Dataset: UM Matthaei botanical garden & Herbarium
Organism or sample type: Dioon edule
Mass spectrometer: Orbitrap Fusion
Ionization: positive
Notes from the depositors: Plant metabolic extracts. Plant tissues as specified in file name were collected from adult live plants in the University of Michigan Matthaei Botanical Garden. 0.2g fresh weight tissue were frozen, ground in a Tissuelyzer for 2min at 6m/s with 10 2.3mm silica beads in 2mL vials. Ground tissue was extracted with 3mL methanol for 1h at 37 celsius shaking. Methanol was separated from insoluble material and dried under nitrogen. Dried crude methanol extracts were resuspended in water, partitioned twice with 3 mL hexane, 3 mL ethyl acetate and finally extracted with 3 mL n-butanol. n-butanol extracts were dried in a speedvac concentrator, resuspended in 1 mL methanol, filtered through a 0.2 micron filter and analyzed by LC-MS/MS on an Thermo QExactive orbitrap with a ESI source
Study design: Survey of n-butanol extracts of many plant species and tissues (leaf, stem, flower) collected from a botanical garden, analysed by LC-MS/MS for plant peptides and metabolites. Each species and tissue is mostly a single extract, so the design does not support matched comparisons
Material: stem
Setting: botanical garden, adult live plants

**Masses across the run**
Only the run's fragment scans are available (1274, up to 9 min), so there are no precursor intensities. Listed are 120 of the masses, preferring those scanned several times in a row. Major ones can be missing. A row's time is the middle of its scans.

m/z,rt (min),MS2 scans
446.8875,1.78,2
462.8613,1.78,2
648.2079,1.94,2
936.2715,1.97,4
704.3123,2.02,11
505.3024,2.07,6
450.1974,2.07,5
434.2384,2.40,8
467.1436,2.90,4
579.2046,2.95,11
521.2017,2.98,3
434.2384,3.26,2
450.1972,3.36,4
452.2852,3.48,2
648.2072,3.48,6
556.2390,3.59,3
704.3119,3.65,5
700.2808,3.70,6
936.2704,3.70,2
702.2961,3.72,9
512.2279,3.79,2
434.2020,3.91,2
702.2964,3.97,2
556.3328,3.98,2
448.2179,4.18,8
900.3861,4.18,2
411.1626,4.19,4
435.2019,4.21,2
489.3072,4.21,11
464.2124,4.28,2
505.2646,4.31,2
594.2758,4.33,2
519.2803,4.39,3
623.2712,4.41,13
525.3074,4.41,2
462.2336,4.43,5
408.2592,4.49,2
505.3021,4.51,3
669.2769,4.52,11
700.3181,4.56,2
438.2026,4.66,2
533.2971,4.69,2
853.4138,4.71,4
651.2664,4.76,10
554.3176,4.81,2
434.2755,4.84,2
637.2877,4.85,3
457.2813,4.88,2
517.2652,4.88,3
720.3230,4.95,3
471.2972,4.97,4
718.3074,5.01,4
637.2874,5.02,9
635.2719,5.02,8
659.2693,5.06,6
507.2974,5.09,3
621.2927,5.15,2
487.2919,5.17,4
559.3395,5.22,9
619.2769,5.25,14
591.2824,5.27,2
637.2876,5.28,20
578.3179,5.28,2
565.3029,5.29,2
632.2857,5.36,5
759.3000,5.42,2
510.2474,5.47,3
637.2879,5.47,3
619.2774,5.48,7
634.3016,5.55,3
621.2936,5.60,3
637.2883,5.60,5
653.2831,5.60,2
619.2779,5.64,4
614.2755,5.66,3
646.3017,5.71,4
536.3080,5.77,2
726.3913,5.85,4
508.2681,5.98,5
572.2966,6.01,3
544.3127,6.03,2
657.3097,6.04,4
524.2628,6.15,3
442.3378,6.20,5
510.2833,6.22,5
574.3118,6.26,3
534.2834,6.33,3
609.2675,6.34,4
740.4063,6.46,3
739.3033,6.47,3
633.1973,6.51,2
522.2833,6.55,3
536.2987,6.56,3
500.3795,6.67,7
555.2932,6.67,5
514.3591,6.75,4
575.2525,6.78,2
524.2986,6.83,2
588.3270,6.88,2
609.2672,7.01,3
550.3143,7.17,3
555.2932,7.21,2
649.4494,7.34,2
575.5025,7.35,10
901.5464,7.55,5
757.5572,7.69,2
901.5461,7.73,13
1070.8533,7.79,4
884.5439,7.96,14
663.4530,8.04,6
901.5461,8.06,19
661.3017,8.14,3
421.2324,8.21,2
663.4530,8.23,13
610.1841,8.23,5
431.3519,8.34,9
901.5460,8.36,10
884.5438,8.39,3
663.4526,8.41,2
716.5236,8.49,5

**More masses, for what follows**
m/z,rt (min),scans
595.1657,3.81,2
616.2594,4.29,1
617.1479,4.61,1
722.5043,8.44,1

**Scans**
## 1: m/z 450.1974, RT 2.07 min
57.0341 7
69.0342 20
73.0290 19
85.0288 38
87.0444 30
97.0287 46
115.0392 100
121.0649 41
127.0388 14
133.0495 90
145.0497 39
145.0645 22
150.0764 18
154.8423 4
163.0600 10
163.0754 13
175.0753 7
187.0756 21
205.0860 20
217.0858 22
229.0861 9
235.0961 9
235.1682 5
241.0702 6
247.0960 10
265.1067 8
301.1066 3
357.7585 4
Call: osmanthuside H, OCC1(O)COC(OCC2OC(OCCc3ccc(O)cc3)C(O)C(O)C2O)C1O or a close isomer (C19H28O11, [M+NH4]+). Class: Phenols.
Peak formulas, by exact mass: 57.0341: C3H5O+; 69.0342: C4H5O+; 73.0290: C3H5O2+; 85.0288: C4H5O2+; 87.0444: C4H7O2+; 97.0287: C5H5O2+; 115.0392: C5H7O3+; 121.0649: C8H9O+; 127.0388: C6H7O3+; 133.0495: C5H9O4+; 145.0497: C6H9O4+; 145.0645: C10H9O+; 150.0764: C5H12NO4+; 163.0600: C6H11O5+; 163.0754: C10H11O2+; 175.0753: C11H11O2+; 187.0756: C12H11O2+; 205.0860: C12H13O3+; 217.0858: C13H13O3+; 229.0861: C14H13O3+; 235.0961: C13H15O4+; 241.0702: C11H13O6+; 247.0960: C14H15O4+

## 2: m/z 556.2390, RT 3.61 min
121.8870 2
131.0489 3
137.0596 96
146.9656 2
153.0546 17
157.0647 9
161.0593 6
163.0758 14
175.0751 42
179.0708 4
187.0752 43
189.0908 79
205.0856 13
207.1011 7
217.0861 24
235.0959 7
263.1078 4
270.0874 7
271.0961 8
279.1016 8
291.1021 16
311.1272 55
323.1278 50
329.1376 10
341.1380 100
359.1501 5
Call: Level 2: C26H34O12 | [M+NH4]+ | COc1cc(C(O)C2COC(c3ccc(OC4OC(CO)C(O)C(O)C4O)c(OC)c3)C2CO)ccc1O A positional isomer or stereoisomer could give the same spectrum. Belongs to Lignans, neolignans and related compounds / Lignan glycosides.
Peak formulas, by exact mass: 137.0596: C8H9O2+; 153.0546: C8H9O3+; 157.0647: C11H9O+; 163.0758: C10H11O2+; 175.0751: C11H11O2+; 187.0752: C12H11O2+; 189.0908: C12H13O2+; 205.0856: C12H13O3+; 207.1011: C12H15O3+; 217.0861: C13H13O3+; 235.0959: C13H15O4+; 271.0961: C16H15O4+; 279.1016: C18H15O3+; 291.1021: C19H15O3+; 329.1376: C19H21O5+; 359.1501: C20H23O6+

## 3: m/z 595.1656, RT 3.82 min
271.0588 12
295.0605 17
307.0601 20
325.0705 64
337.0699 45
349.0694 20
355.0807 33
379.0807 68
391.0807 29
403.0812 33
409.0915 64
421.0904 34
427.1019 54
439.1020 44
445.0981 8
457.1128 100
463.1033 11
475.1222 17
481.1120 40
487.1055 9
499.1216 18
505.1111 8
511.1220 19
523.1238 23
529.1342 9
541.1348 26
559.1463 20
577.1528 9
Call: [M+H]+ of Vicenin 2 (C27H30O15); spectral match. O=c1cc(-c2ccc(O)cc2)oc2c(C3OC(CO)C(O)C(O)C3O)c(O)c(C3OC(CO)C(O)C(O)C3O)c(O)c12 A positional isomer or stereoisomer could give the same spectrum. Belongs to Phenylpropanoids and polyketides > Flavonoids.
Peak formulas, by exact mass: 295.0605: C17H11O5+; 307.0601: C18H11O5+; 325.0705: C18H13O6+; 337.0699: C19H13O6+; 355.0807: C19H15O7+; 427.1019: C22H19O9+; 445.0981: C18H21O13+; 457.1128: C23H21O10+; 463.1033: C25H19O9+; 481.1120: C25H21O10+; 523.1238: C27H23O11+; 541.1348: C27H25O12+ (3 H2O lost); 559.1463: C27H27O13+ (2 H2O lost)

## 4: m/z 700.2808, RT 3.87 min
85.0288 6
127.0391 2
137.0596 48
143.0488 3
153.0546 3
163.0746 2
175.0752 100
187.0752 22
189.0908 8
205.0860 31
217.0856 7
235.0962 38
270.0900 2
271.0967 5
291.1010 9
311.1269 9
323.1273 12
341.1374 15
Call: [M+NH4]+, C32H42O16, OC1C(CO)OC(Oc2ccc(C3OCC4C(c5ccc(OC6OC(CO)C(O)C(O)C6O)c(OC)c5)OCC34)cc2OC)C(O)C1O, Pinoresinol diglucoside [level 2] Isomers are not excluded. Belongs to Lignan glycosides.
Peak formulas, by exact mass: 85.0288: C4H5O2+; 137.0596: C8H9O2+; 143.0488: C10H7O+; 153.0546: C8H9O3+; 175.0752: C11H11O2+; 187.0752: C12H11O2+; 189.0908: C12H13O2+; 205.0860: C12H13O3+; 217.0856: C13H13O3+; 235.0962: C13H15O4+; 271.0967: C16H15O4+; 291.1010: C19H15O3+; 323.1273: C20H19O4+; 341.1374: C20H21O5+

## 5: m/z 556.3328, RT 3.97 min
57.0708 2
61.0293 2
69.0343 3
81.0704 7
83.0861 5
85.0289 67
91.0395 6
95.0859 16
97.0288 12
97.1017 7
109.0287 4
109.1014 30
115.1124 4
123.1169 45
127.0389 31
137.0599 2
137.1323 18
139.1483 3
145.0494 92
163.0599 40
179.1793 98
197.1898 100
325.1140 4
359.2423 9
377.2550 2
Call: Tentatively CC(CCC1C(C)CC(OC2OC(CO)C(O)C(O)C2O)CC1(C)C)OC1OC(CO)C(O)C(O)C1O or a related isomer (C25H46O12, [M+NH4]+).
Peak formulas, by exact mass: 81.0704: C6H9+; 83.0861: C6H11+; 85.0289: C4H5O2+; 91.0395: C3H7O3+; 95.0859: C7H11+; 97.0288: C5H5O2+; 97.1017: C7H13+; 109.0287: C6H5O2+; 109.1014: C8H13+; 123.1169: C9H15+; 127.0389: C6H7O3+; 137.1323: C10H17+; 145.0494: C6H9O4+; 163.0599: C6H11O5+; 179.1793: C13H23+; 197.1898: C13H25O+; 359.2423: C19H35O6+

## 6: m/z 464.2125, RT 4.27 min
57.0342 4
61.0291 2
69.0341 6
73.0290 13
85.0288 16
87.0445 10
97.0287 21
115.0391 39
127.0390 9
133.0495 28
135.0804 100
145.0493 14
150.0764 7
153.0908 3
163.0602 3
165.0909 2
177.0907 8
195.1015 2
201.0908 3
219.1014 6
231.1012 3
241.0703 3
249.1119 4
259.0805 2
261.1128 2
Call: Tentatively COc1ccc(CCOC2OC(COC3OC(CO)C(O)C3O)C(O)C(O)C2O)cc1 or a related isomer (C20H30O11, [M+NH4]+). Class: Organooxygen compounds.
Peak formulas, by exact mass: 69.0341: C4H5O+; 73.0290: C3H5O2+; 85.0288: C4H5O2+; 87.0445: C4H7O2+; 97.0287: C5H5O2+; 115.0391: C5H7O3+; 127.0390: C6H7O3+; 133.0495: C5H9O4+; 135.0804: C9H11O+; 145.0493: C6H9O4+; 150.0764: C5H12NO4+; 177.0907: C11H13O2+; 219.1014: C13H15O3+
Chance of each structure for C20H30O11 [M+NH4]+: COc1ccc(CCOC2OC(COC3OC(CO)C(O)C3O)C(O)C(O)C2O)cc1 (0.36); COc1ccc(CCOC2OC(COC3OCC(O)C(O)C3O)C(O)C(O)C2O)cc1 (0.04); other (0.60)

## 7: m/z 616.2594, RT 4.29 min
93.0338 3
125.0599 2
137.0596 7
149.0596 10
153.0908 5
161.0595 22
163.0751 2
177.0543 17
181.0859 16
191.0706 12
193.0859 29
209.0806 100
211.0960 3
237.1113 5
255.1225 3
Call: Tentatively COc1cc(C=CCO)cc(OC)c1OC(CO)C(O)c1cc(OC)c(OC2OC(CO)C(O)C(O)C2O)c(OC)c1 or a related isomer (C28H38O14, [M+NH4]+). Class: Lignan glycosides.
Peak formulas, by exact mass: 137.0596: C8H9O2+; 149.0596: C9H9O2+; 153.0908: C9H13O2+; 161.0595: C10H9O2+; 177.0543: C10H9O3+; 181.0859: C10H13O3+; 191.0706: C11H11O3+; 193.0859: C11H13O3+; 209.0806: C11H13O4+; 237.1113: C13H17O4+
Chance of each structure for C28H38O14 [M+NH4]+: COc1cc(C=CCO)cc(OC)c1OC(CO)C(O)c1cc(OC)c(OC2OC(CO)C(O)C(O)C2O)c(OC)c1 (0.11); COc1cc(C(O)C(COC2OC(CO)C(O)C(O)C2O)Oc2c(OC)cc(C=CCO)cc2OC)cc(OC)c1O (0.09); COc1cc(C(O)C(CO)Oc2c(OC)cc(C=CCOC3OC(CO)C(O)C(O)C3O)cc2OC)cc(OC)c1O (0.04); COc1cc(C(O)C(COC2C(O)OC(CO)C(O)C2O)Oc2c(OC)cc(C=CCO)cc2OC)cc(OC)c1O (0.03); other (0.73)

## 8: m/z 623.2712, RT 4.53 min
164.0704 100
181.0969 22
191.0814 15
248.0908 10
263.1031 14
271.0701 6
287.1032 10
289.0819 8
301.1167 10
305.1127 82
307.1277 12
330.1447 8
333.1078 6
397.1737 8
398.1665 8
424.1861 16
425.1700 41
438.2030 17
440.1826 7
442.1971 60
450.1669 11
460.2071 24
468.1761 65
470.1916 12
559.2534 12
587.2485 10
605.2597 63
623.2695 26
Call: Ion C32H39N4O9+, likely [M+H]+ of C32H38N4O9; structure open.
Peak formulas, by exact mass: 164.0704: C9H10NO2+; 181.0969: C9H13N2O2+; 191.0814: C10H11N2O2+; 263.1031: C13H15N2O4+; 287.1032: C15H15N2O4+; 289.0819: C14H13N2O5+; 305.1127: C15H17N2O5+; 330.1447: C17H20N3O4+; 333.1078: C16H17N2O6+; 424.1861: C23H26N3O5+; 425.1700: C23H25N2O6+; 438.2030: C24H28N3O5+; 440.1826: C23H26N3O6+; 442.1971: C23H28N3O6+; 450.1669: C24H24N3O6+; 460.2071: C23H30N3O7+; 468.1761: C24H26N3O7+; 470.1916: C24H28N3O7+; 559.2534: C28H37N3O9+•; 587.2485: C32H35N4O7+ (2 H2O lost); 605.2597: C32H37N4O8+ (H2O lost); 623.2695: precursor

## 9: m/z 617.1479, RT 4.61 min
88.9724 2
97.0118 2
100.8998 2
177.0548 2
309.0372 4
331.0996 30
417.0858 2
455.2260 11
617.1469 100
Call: [M+Na]+ of C27H30O15; probably kaempferol-3-O-rutinoside, CC1OC(OCC2OC(Oc3c(-c4ccc(O)cc4)oc4cc(O)cc(O)c4c3=O)C(O)C(O)C2O)C(O)C(O)C1O or a near isomer. Class: Flavonoids.
Peak formulas, by exact mass: 177.0548: C10H9O3+; 309.0372: C15H10NaO6+; 331.0996: C12H20NaO9+; 417.0858: C11H22NaO15+; 617.1469: precursor

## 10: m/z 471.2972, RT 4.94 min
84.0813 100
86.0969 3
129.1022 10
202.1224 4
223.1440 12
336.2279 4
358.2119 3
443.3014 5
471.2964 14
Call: Tentatively Ceanothine C, CC(C)CC1NC(=O)C(NC(=O)C2CCCN2C)C(C(C)C)Oc2ccc(cc2)C=CNC1=O or a related isomer (C26H38N4O4, [M+H]+).
Peak formulas, by exact mass: 84.0813: C5H10N+; 129.1022: C6H13N2O+; 223.1440: C12H19N2O2+; 443.3014: C25H39N4O3+ (CO lost); 471.2964: precursor
Chance of each structure for C26H38N4O4 [M+H]+: Ceanothine C, CC(C)CC1NC(=O)C(NC(=O)C2CCCN2C)C(C(C)C)Oc2ccc(cc2)C=CNC1=O (0.41); CCC(C)C1NC(=O)C(NC(=O)C2CCCN2C)C(C(C)C)Oc2ccc(cc2)C=CNC1=O (in silico) (0.07); CCCCC1NC(=O)C(NC(=O)C2CCCN2C)C(C(C)C)Oc2ccc(cc2)C=CNC1=O (0.06); CCC1(C)Oc2ccc(cc2)C=CNC(=O)C(CC(C)C)NC(=O)C1NC(=O)C1CCCN1C (0.05); other (0.41)

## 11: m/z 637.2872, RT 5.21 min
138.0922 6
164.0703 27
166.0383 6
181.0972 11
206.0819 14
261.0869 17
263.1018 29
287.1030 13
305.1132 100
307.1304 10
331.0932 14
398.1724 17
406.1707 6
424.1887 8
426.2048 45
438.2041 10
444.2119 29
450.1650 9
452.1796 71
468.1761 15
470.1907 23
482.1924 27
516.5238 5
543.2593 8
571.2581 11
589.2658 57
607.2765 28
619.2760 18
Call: Ion C33H41N4O9+, likely [M+H]+ of C33H40N4O9; structure open. Class: Tetrapyrroles and derivatives. A better scan would help confirm this.
Peak formulas, by exact mass: 138.0922: C8H12NO+; 164.0703: C9H10NO2+; 181.0972: C9H13N2O2+; 206.0819: C11H12NO3+; 261.0869: C13H13N2O4+; 263.1018: C13H15N2O4+; 287.1030: C15H15N2O4+; 305.1132: C15H17N2O5+; 331.0932: C16H15N2O6+; 444.2119: C23H30N3O6+; 450.1650: C24H24N3O6+; 452.1796: C21H28N2O9+•; 468.1761: C24H26N3O7+; 482.1924: C25H28N3O7+; 589.2658: C32H37N4O7+ (CH4O2 lost); 607.2765: C32H39N4O8+ (CH2O lost); 619.2760: C33H39N4O8+ (H2O lost)

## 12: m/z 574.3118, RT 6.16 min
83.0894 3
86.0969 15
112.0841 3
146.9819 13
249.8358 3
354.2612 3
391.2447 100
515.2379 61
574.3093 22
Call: Tentatively the lipid LPC 18:2;O2 (C26H50NO9P, [M+Na]+).
Peak formulas, by exact mass: 86.0969: C5H12N+; 146.9819: C2H5NaO4P+; 391.2447: C21H36NaO5+; 515.2379: C23H41NaO9P+ (C3H9N lost); 574.3093: precursor

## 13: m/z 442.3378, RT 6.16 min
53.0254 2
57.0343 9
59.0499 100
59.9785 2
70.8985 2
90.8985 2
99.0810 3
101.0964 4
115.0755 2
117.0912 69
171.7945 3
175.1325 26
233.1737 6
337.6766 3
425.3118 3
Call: [M+NH4]+ of C21H44O8, probably PPG (7), CC(O)COC(C)COC(C)COC(C)COC(C)COC(C)COC(C)CO. Class: Organooxygen compounds.
Peak formulas, by exact mass: 57.0343: C3H5O+; 59.0499: C3H7O+; 101.0964: C6H13O+; 117.0912: C6H13O2+; 175.1325: C9H19O3+
Chance of each structure for C21H44O8 [M+NH4]+: PPG (7), CC(O)COC(C)COC(C)COC(C)COC(C)COC(C)COC(C)CO (0.86); CC(O)COCC(C)OCC(C)OCC(C)OCC(C)OCC(C)OCC(C)O (0.03); other (0.11)

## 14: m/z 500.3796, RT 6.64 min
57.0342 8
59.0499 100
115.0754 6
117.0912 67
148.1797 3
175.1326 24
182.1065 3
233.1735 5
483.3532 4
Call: [M+NH4]+ of C24H50O9, probably PPG (8), CC(O)COC(C)COC(C)COC(C)COC(C)COC(C)COC(C)COC(C)CO. Class: Organooxygen compounds.
Peak formulas, by exact mass: 57.0342: C3H5O+; 59.0499: C3H7O+; 115.0754: C6H11O2+; 117.0912: C6H13O2+; 175.1326: C9H19O3+; 483.3532: C24H51O9+ (NH3 lost)
Chance of each structure for C24H50O9 [M+NH4]+: PPG (8), CC(O)COC(C)COC(C)COC(C)COC(C)COC(C)COC(C)COC(C)CO (0.72); CC(O)COC(C)COC(C)COC(C)COCC(C)OCC(C)OCC(C)OCC(C)O (0.06); other (0.22)

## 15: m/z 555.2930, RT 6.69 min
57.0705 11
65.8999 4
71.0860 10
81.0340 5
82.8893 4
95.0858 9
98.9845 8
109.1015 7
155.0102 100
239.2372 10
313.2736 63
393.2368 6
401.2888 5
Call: Likely the lipid LPI 16:0 (C25H49O12P, [M+H-H2O]+).
Peak formulas, by exact mass: 57.0705: C4H9+; 71.0860: C5H11+; 81.0340: C5H5O+; 95.0858: C7H11+; 98.9845: H4O4P+; 109.1015: C8H13+; 155.0102: C3H8O5P+; 239.2372: C16H31O+; 313.2736: C19H37O3+; 401.2888: C22H41O6+

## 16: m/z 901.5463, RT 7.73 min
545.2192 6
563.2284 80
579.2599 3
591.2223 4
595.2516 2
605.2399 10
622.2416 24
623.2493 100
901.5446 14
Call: Tentatively C=CC1=C(C)C2=NC1=CC1=NC(=C(CC)C1=CO)C=c1[nH]c3c(c1C)C(=O)C(O)(C(=O)OC)C=3C1=NC(=C2)C(C)C1CCC(=O)OCC=C(C)CCCC(C)CCCC(C)CCCC(C)C or a related isomer (C55H72N4O7, [M+H]+).
Peak formulas, by exact mass: 545.2192: C33H29N4O4+; 563.2284: C33H31N4O5+; 605.2399: C35H33N4O6+; 622.2416: C35H34N4O7+•; 623.2493: C35H35N4O7+; 901.5446: precursor

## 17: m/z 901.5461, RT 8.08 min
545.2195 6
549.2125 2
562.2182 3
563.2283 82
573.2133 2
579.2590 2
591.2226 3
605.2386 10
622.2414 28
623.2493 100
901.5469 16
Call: Tentatively C=CC1=C(C)C2=NC1=CC1=NC(=C(CC)C1=CO)C=c1[nH]c3c(c1C)C(=O)C(O)(C(=O)OC)C=3C1=NC(=C2)C(C)C1CCC(=O)OCC=C(C)CCCC(C)CCCC(C)CCCC(C)C or a related isomer (C55H72N4O7, [M+H]+).
Peak formulas, by exact mass: 545.2195: C33H29N4O4+; 563.2283: C33H31N4O5+; 605.2386: C35H33N4O6+; 622.2414: C35H34N4O7+•; 623.2493: C35H35N4O7+; 901.5469: precursor

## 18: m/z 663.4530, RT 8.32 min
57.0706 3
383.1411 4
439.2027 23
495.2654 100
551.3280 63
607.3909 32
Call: [M+H]+, C42H63O4P, CC(C)(C)c1ccc(OP(=O)(Oc2ccc(C(C)(C)C)cc2C(C)(C)C)Oc2ccc(C(C)(C)C)cc2C(C)(C)C)c(C(C)(C)C)c1, Tris(2,4-di-tert-butylphenyl)phosphate [level 2]. Belongs to Organic phosphoric acids and derivatives.
Peak formulas, by exact mass: 383.1411: C22H24O4P+; 439.2027: C26H32O4P+; 495.2654: C30H40O4P+; 551.3280: C34H48O4P+; 607.3909: C38H56O4P+ (C4H8 lost)

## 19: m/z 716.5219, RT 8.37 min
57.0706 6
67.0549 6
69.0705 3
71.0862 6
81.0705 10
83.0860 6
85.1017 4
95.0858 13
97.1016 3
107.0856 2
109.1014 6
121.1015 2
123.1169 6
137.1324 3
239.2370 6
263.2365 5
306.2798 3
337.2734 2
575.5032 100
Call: Level 3: PE 34:2 | C39H74NO8P | [M+H]+.
Peak formulas, by exact mass: 57.0706: C4H9+; 67.0549: C5H7+; 71.0862: C5H11+; 81.0705: C6H9+; 83.0860: C6H11+; 85.1017: C6H13+; 95.0858: C7H11+; 109.1014: C8H13+; 123.1169: C9H15+; 239.2370: C16H31O+; 263.2365: C18H31O+; 575.5032: C37H67O4+

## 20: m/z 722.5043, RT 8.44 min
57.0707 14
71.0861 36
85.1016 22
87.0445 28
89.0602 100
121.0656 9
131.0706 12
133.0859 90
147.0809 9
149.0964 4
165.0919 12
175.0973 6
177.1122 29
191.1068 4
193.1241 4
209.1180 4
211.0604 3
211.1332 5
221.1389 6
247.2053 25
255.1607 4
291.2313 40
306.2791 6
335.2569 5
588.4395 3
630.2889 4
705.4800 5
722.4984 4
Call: Tentatively CCCCCCCCCc1ccc(OCCOCCOCCOCCOCCOCCOCCOCCOCCOCCOCCO)cc1 or a related isomer (C37H68O12, [M+NH4]+). Class: Phenol ethers.
Peak formulas, by exact mass: 57.0707: C4H9+; 71.0861: C5H11+; 85.1016: C6H13+; 87.0445: C4H7O2+; 89.0602: C4H9O2+; 121.0656: C8H9O+; 131.0706: C6H11O3+; 133.0859: C6H13O3+; 147.0809: C10H11O+; 149.0964: C10H13O+; 165.0919: C10H13O2+; 175.0973: C8H15O4+; 177.1122: C8H17O4+; 191.1068: C12H15O2+; 209.1180: C12H17O3+; 211.1332: C12H19O3+; 221.1389: C10H21O5+; 247.2053: C17H27O+; 291.2313: C19H31O2+; 306.2791: C20H36NO+; 705.4800: C37H69O12+ (NH3 lost); 722.4984: precursor
Chance of each structure for C37H68O12 [M+NH4]+: CCCCCCCCCc1ccc(OCCOCCOCCOCCOCCOCCOCCOCCOCCOCCOCCO)cc1 (0.37); CCCCCCC(C)(C)c1ccc(OCCOCCOCCOCCOCCOCCOCCOCCOCCOCCOCCO)cc1 (0.11); CCC(C)CCC(CC)c1ccc(OCCOCCOCCOCCOCCOCCOCCOCCOCCOCCOCCO)cc1 (0.06); other (0.46)

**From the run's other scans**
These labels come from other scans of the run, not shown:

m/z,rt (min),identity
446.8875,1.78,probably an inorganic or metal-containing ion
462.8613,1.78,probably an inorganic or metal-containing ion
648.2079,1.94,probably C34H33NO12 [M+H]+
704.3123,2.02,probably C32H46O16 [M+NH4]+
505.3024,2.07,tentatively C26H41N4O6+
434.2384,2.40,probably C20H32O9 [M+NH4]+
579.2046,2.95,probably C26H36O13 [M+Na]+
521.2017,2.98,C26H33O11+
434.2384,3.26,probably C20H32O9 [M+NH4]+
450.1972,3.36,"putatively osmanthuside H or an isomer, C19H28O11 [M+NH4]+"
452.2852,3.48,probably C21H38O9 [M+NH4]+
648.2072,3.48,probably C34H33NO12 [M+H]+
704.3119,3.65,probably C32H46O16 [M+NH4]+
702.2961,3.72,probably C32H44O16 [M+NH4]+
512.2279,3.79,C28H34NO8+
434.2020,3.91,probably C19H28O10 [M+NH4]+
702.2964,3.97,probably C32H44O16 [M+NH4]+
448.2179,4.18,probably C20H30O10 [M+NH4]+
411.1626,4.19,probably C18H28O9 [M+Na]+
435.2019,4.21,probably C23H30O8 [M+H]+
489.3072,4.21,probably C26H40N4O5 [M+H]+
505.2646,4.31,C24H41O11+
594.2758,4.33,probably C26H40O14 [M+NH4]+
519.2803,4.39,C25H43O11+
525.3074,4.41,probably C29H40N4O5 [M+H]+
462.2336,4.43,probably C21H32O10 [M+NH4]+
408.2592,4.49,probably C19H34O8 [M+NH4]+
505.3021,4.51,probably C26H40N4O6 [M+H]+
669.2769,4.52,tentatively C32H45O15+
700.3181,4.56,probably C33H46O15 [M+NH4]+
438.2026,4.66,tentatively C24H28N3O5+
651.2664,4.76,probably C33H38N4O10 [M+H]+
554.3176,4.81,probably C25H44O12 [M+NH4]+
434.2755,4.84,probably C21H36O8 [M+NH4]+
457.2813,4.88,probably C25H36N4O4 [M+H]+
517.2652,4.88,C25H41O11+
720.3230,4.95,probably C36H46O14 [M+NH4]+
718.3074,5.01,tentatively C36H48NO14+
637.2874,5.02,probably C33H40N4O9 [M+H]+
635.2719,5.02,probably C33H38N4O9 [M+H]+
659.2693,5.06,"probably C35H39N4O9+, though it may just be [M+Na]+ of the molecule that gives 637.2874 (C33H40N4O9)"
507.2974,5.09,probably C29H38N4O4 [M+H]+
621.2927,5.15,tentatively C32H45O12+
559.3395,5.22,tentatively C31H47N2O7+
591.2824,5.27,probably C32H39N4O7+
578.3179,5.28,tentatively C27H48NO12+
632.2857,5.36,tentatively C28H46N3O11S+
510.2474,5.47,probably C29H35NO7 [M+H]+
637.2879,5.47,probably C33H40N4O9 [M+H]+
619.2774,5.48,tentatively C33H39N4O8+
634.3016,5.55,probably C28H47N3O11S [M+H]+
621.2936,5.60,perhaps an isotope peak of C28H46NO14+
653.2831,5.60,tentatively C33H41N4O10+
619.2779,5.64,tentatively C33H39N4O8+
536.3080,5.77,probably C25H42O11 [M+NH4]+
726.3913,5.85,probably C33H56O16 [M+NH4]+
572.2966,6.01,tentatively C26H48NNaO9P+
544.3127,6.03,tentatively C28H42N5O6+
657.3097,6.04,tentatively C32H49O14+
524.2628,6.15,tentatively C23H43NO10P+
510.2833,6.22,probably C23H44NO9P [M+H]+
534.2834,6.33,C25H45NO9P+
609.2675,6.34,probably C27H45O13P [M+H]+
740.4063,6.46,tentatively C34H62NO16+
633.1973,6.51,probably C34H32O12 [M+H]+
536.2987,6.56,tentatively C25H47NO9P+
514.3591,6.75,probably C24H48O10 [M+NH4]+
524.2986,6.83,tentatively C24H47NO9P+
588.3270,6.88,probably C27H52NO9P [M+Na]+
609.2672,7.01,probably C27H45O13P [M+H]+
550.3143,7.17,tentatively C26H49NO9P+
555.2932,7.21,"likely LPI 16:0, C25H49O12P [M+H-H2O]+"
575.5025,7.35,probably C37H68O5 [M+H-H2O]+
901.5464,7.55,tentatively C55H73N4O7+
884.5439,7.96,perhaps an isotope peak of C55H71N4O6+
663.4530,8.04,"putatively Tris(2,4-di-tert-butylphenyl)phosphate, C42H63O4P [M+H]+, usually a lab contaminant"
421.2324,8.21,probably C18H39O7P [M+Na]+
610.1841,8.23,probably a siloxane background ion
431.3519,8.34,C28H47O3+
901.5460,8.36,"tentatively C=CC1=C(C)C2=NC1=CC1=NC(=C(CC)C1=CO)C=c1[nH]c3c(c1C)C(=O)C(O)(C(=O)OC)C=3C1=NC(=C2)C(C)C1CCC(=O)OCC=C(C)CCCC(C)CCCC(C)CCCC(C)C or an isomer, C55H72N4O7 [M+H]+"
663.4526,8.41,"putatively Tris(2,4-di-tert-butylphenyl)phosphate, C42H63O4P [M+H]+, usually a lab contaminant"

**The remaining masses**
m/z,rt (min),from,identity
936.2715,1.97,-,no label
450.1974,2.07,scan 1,"osmanthuside H or an isomer, C19H28O11 [M+NH4]+"
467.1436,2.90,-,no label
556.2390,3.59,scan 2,"putatively COc1cc(C(O)C2COC(c3ccc(OC4OC(CO)C(O)C(O)C4O)c(OC)c3)C2CO)ccc1O or an isomer, C26H34O12 [M+NH4]+"
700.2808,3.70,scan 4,"putatively Pinoresinol diglucoside or an isomer, C32H42O16 [M+NH4]+"
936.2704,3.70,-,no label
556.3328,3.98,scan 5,"tentatively CC(CCC1C(C)CC(OC2OC(CO)C(O)C(O)C2O)CC1(C)C)OC1OC(CO)C(O)C(O)C1O or an isomer, C25H46O12 [M+NH4]+"
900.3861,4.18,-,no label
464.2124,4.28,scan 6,"tentatively COc1ccc(CCOC2OC(COC3OC(CO)C(O)C3O)C(O)C(O)C2O)cc1 or an isomer, C20H30O11 [M+NH4]+"
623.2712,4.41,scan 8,probably C32H38N4O9 [M+H]+
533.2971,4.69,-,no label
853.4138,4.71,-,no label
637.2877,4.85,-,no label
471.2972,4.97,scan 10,"tentatively Ceanothine C or an isomer, C26H38N4O4 [M+H]+"
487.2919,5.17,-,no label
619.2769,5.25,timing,probably [M+H-H2O]+ of the molecule that gives 637.2876 (C33H40N4O9)
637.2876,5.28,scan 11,probably C33H40N4O9 [M+H]+
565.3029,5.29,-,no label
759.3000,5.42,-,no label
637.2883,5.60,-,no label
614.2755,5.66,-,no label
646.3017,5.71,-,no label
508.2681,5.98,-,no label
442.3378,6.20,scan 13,"likely PPG (7), C21H44O8 [M+NH4]+, usually a lab contaminant"
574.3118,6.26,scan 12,"tentatively LPC 18:2;O2, C26H50NO9P [M+Na]+"
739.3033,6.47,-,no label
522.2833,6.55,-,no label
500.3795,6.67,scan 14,"likely PPG (8), C24H50O9 [M+NH4]+, usually a lab contaminant"
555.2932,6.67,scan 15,"likely LPI 16:0, C25H49O12P [M+H-H2O]+"
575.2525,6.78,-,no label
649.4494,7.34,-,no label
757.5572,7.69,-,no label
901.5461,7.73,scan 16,"tentatively C=CC1=C(C)C2=NC1=CC1=NC(=C(CC)C1=CO)C=c1[nH]c3c(c1C)C(=O)C(O)(C(=O)OC)C=3C1=NC(=C2)C(C)C1CCC(=O)OCC=C(C)CCCC(C)CCCC(C)CCCC(C)C or an isomer, C55H72N4O7 [M+H]+"
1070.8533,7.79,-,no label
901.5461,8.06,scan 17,"tentatively C=CC1=C(C)C2=NC1=CC1=NC(=C(CC)C1=CO)C=c1[nH]c3c(c1C)C(=O)C(O)(C(=O)OC)C=3C1=NC(=C2)C(C)C1CCC(=O)OCC=C(C)CCCC(C)CCCC(C)CCCC(C)C or an isomer, C55H72N4O7 [M+H]+"
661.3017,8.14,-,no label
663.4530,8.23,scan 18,"putatively Tris(2,4-di-tert-butylphenyl)phosphate, C42H63O4P [M+H]+, usually a lab contaminant"
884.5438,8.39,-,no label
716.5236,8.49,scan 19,"PE 34:2, C39H74NO8P [M+H]+"
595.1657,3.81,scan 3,"putatively Vicenin 2, C27H30O15 [M+H]+"
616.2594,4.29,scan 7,"tentatively COc1cc(C=CCO)cc(OC)c1OC(CO)C(O)c1cc(OC)c(OC2OC(CO)C(O)C(O)C2O)c(OC)c1 or an isomer, C28H38O14 [M+NH4]+"
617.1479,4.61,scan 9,"likely kaempferol-3-O-rutinoside or an isomer, C27H30O15 [M+Na]+"
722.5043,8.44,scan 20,"tentatively CCCCCCCCCc1ccc(OCCOCCOCCOCCOCCOCCOCCOCCOCCOCCOCCO)cc1 or an isomer, C37H68O12 [M+NH4]+, usually a lab contaminant"

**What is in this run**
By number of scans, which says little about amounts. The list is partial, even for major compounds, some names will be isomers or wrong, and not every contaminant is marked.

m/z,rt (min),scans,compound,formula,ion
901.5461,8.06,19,tentatively C=CC1=C(C)C2=NC1=CC1=NC(=C(CC)C1=CO)C=c1[nH]c3c(c1C)C(=O)C(O)(C(=O)OC)C=3C1=NC(=C2)C(C)C1CCC(=O)OCC=C(C)CCCC(C)CCCC(C)CCCC(C)C or an isomer,C55H72N4O7,[M+H]+
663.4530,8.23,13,"putatively Tris(2,4-di-tert-butylphenyl)phosphate, usually a lab contaminant",C42H63O4P,[M+H]+
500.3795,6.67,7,"likely PPG (8), usually a lab contaminant",C24H50O9,[M+NH4]+
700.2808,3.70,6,putatively Pinoresinol diglucoside or an isomer,C32H42O16,[M+NH4]+
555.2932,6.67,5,likely LPI 16:0,C25H49O12P,[M+H-H2O]+
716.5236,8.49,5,PE 34:2,C39H74NO8P,[M+H]+
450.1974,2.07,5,osmanthuside H or an isomer,C19H28O11,[M+NH4]+
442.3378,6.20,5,"likely PPG (7), usually a lab contaminant",C21H44O8,[M+NH4]+
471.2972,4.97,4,tentatively Ceanothine C or an isomer,C26H38N4O4,[M+H]+
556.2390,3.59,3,putatively COc1cc(C(O)C2COC(c3ccc(OC4OC(CO)C(O)C(O)C4O)c(OC)c3)C2CO)ccc1O or an isomer,C26H34O12,[M+NH4]+
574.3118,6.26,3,tentatively LPC 18:2;O2,C26H50NO9P,[M+Na]+
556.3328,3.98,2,tentatively CC(CCC1C(C)CC(OC2OC(CO)C(O)C(O)C2O)CC1(C)C)OC1OC(CO)C(O)C(O)C1O or an isomer,C25H46O12,[M+NH4]+
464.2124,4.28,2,tentatively COc1ccc(CCOC2OC(COC3OC(CO)C(O)C3O)C(O)C(O)C2O)cc1 or an isomer,C20H30O11,[M+NH4]+
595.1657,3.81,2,putatively Vicenin 2,C27H30O15,[M+H]+
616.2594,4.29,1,tentatively COc1cc(C=CCO)cc(OC)c1OC(CO)C(O)c1cc(OC)c(OC2OC(CO)C(O)C(O)C2O)c(OC)c1 or an isomer,C28H38O14,[M+NH4]+
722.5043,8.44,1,"tentatively CCCCCCCCCc1ccc(OCCOCCOCCOCCOCCOCCOCCOCCOCCOCCOCCO)cc1 or an isomer, usually a lab contaminant",C37H68O12,[M+NH4]+
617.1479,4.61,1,likely kaempferol-3-O-rutinoside or an isomer,C27H30O15,[M+Na]+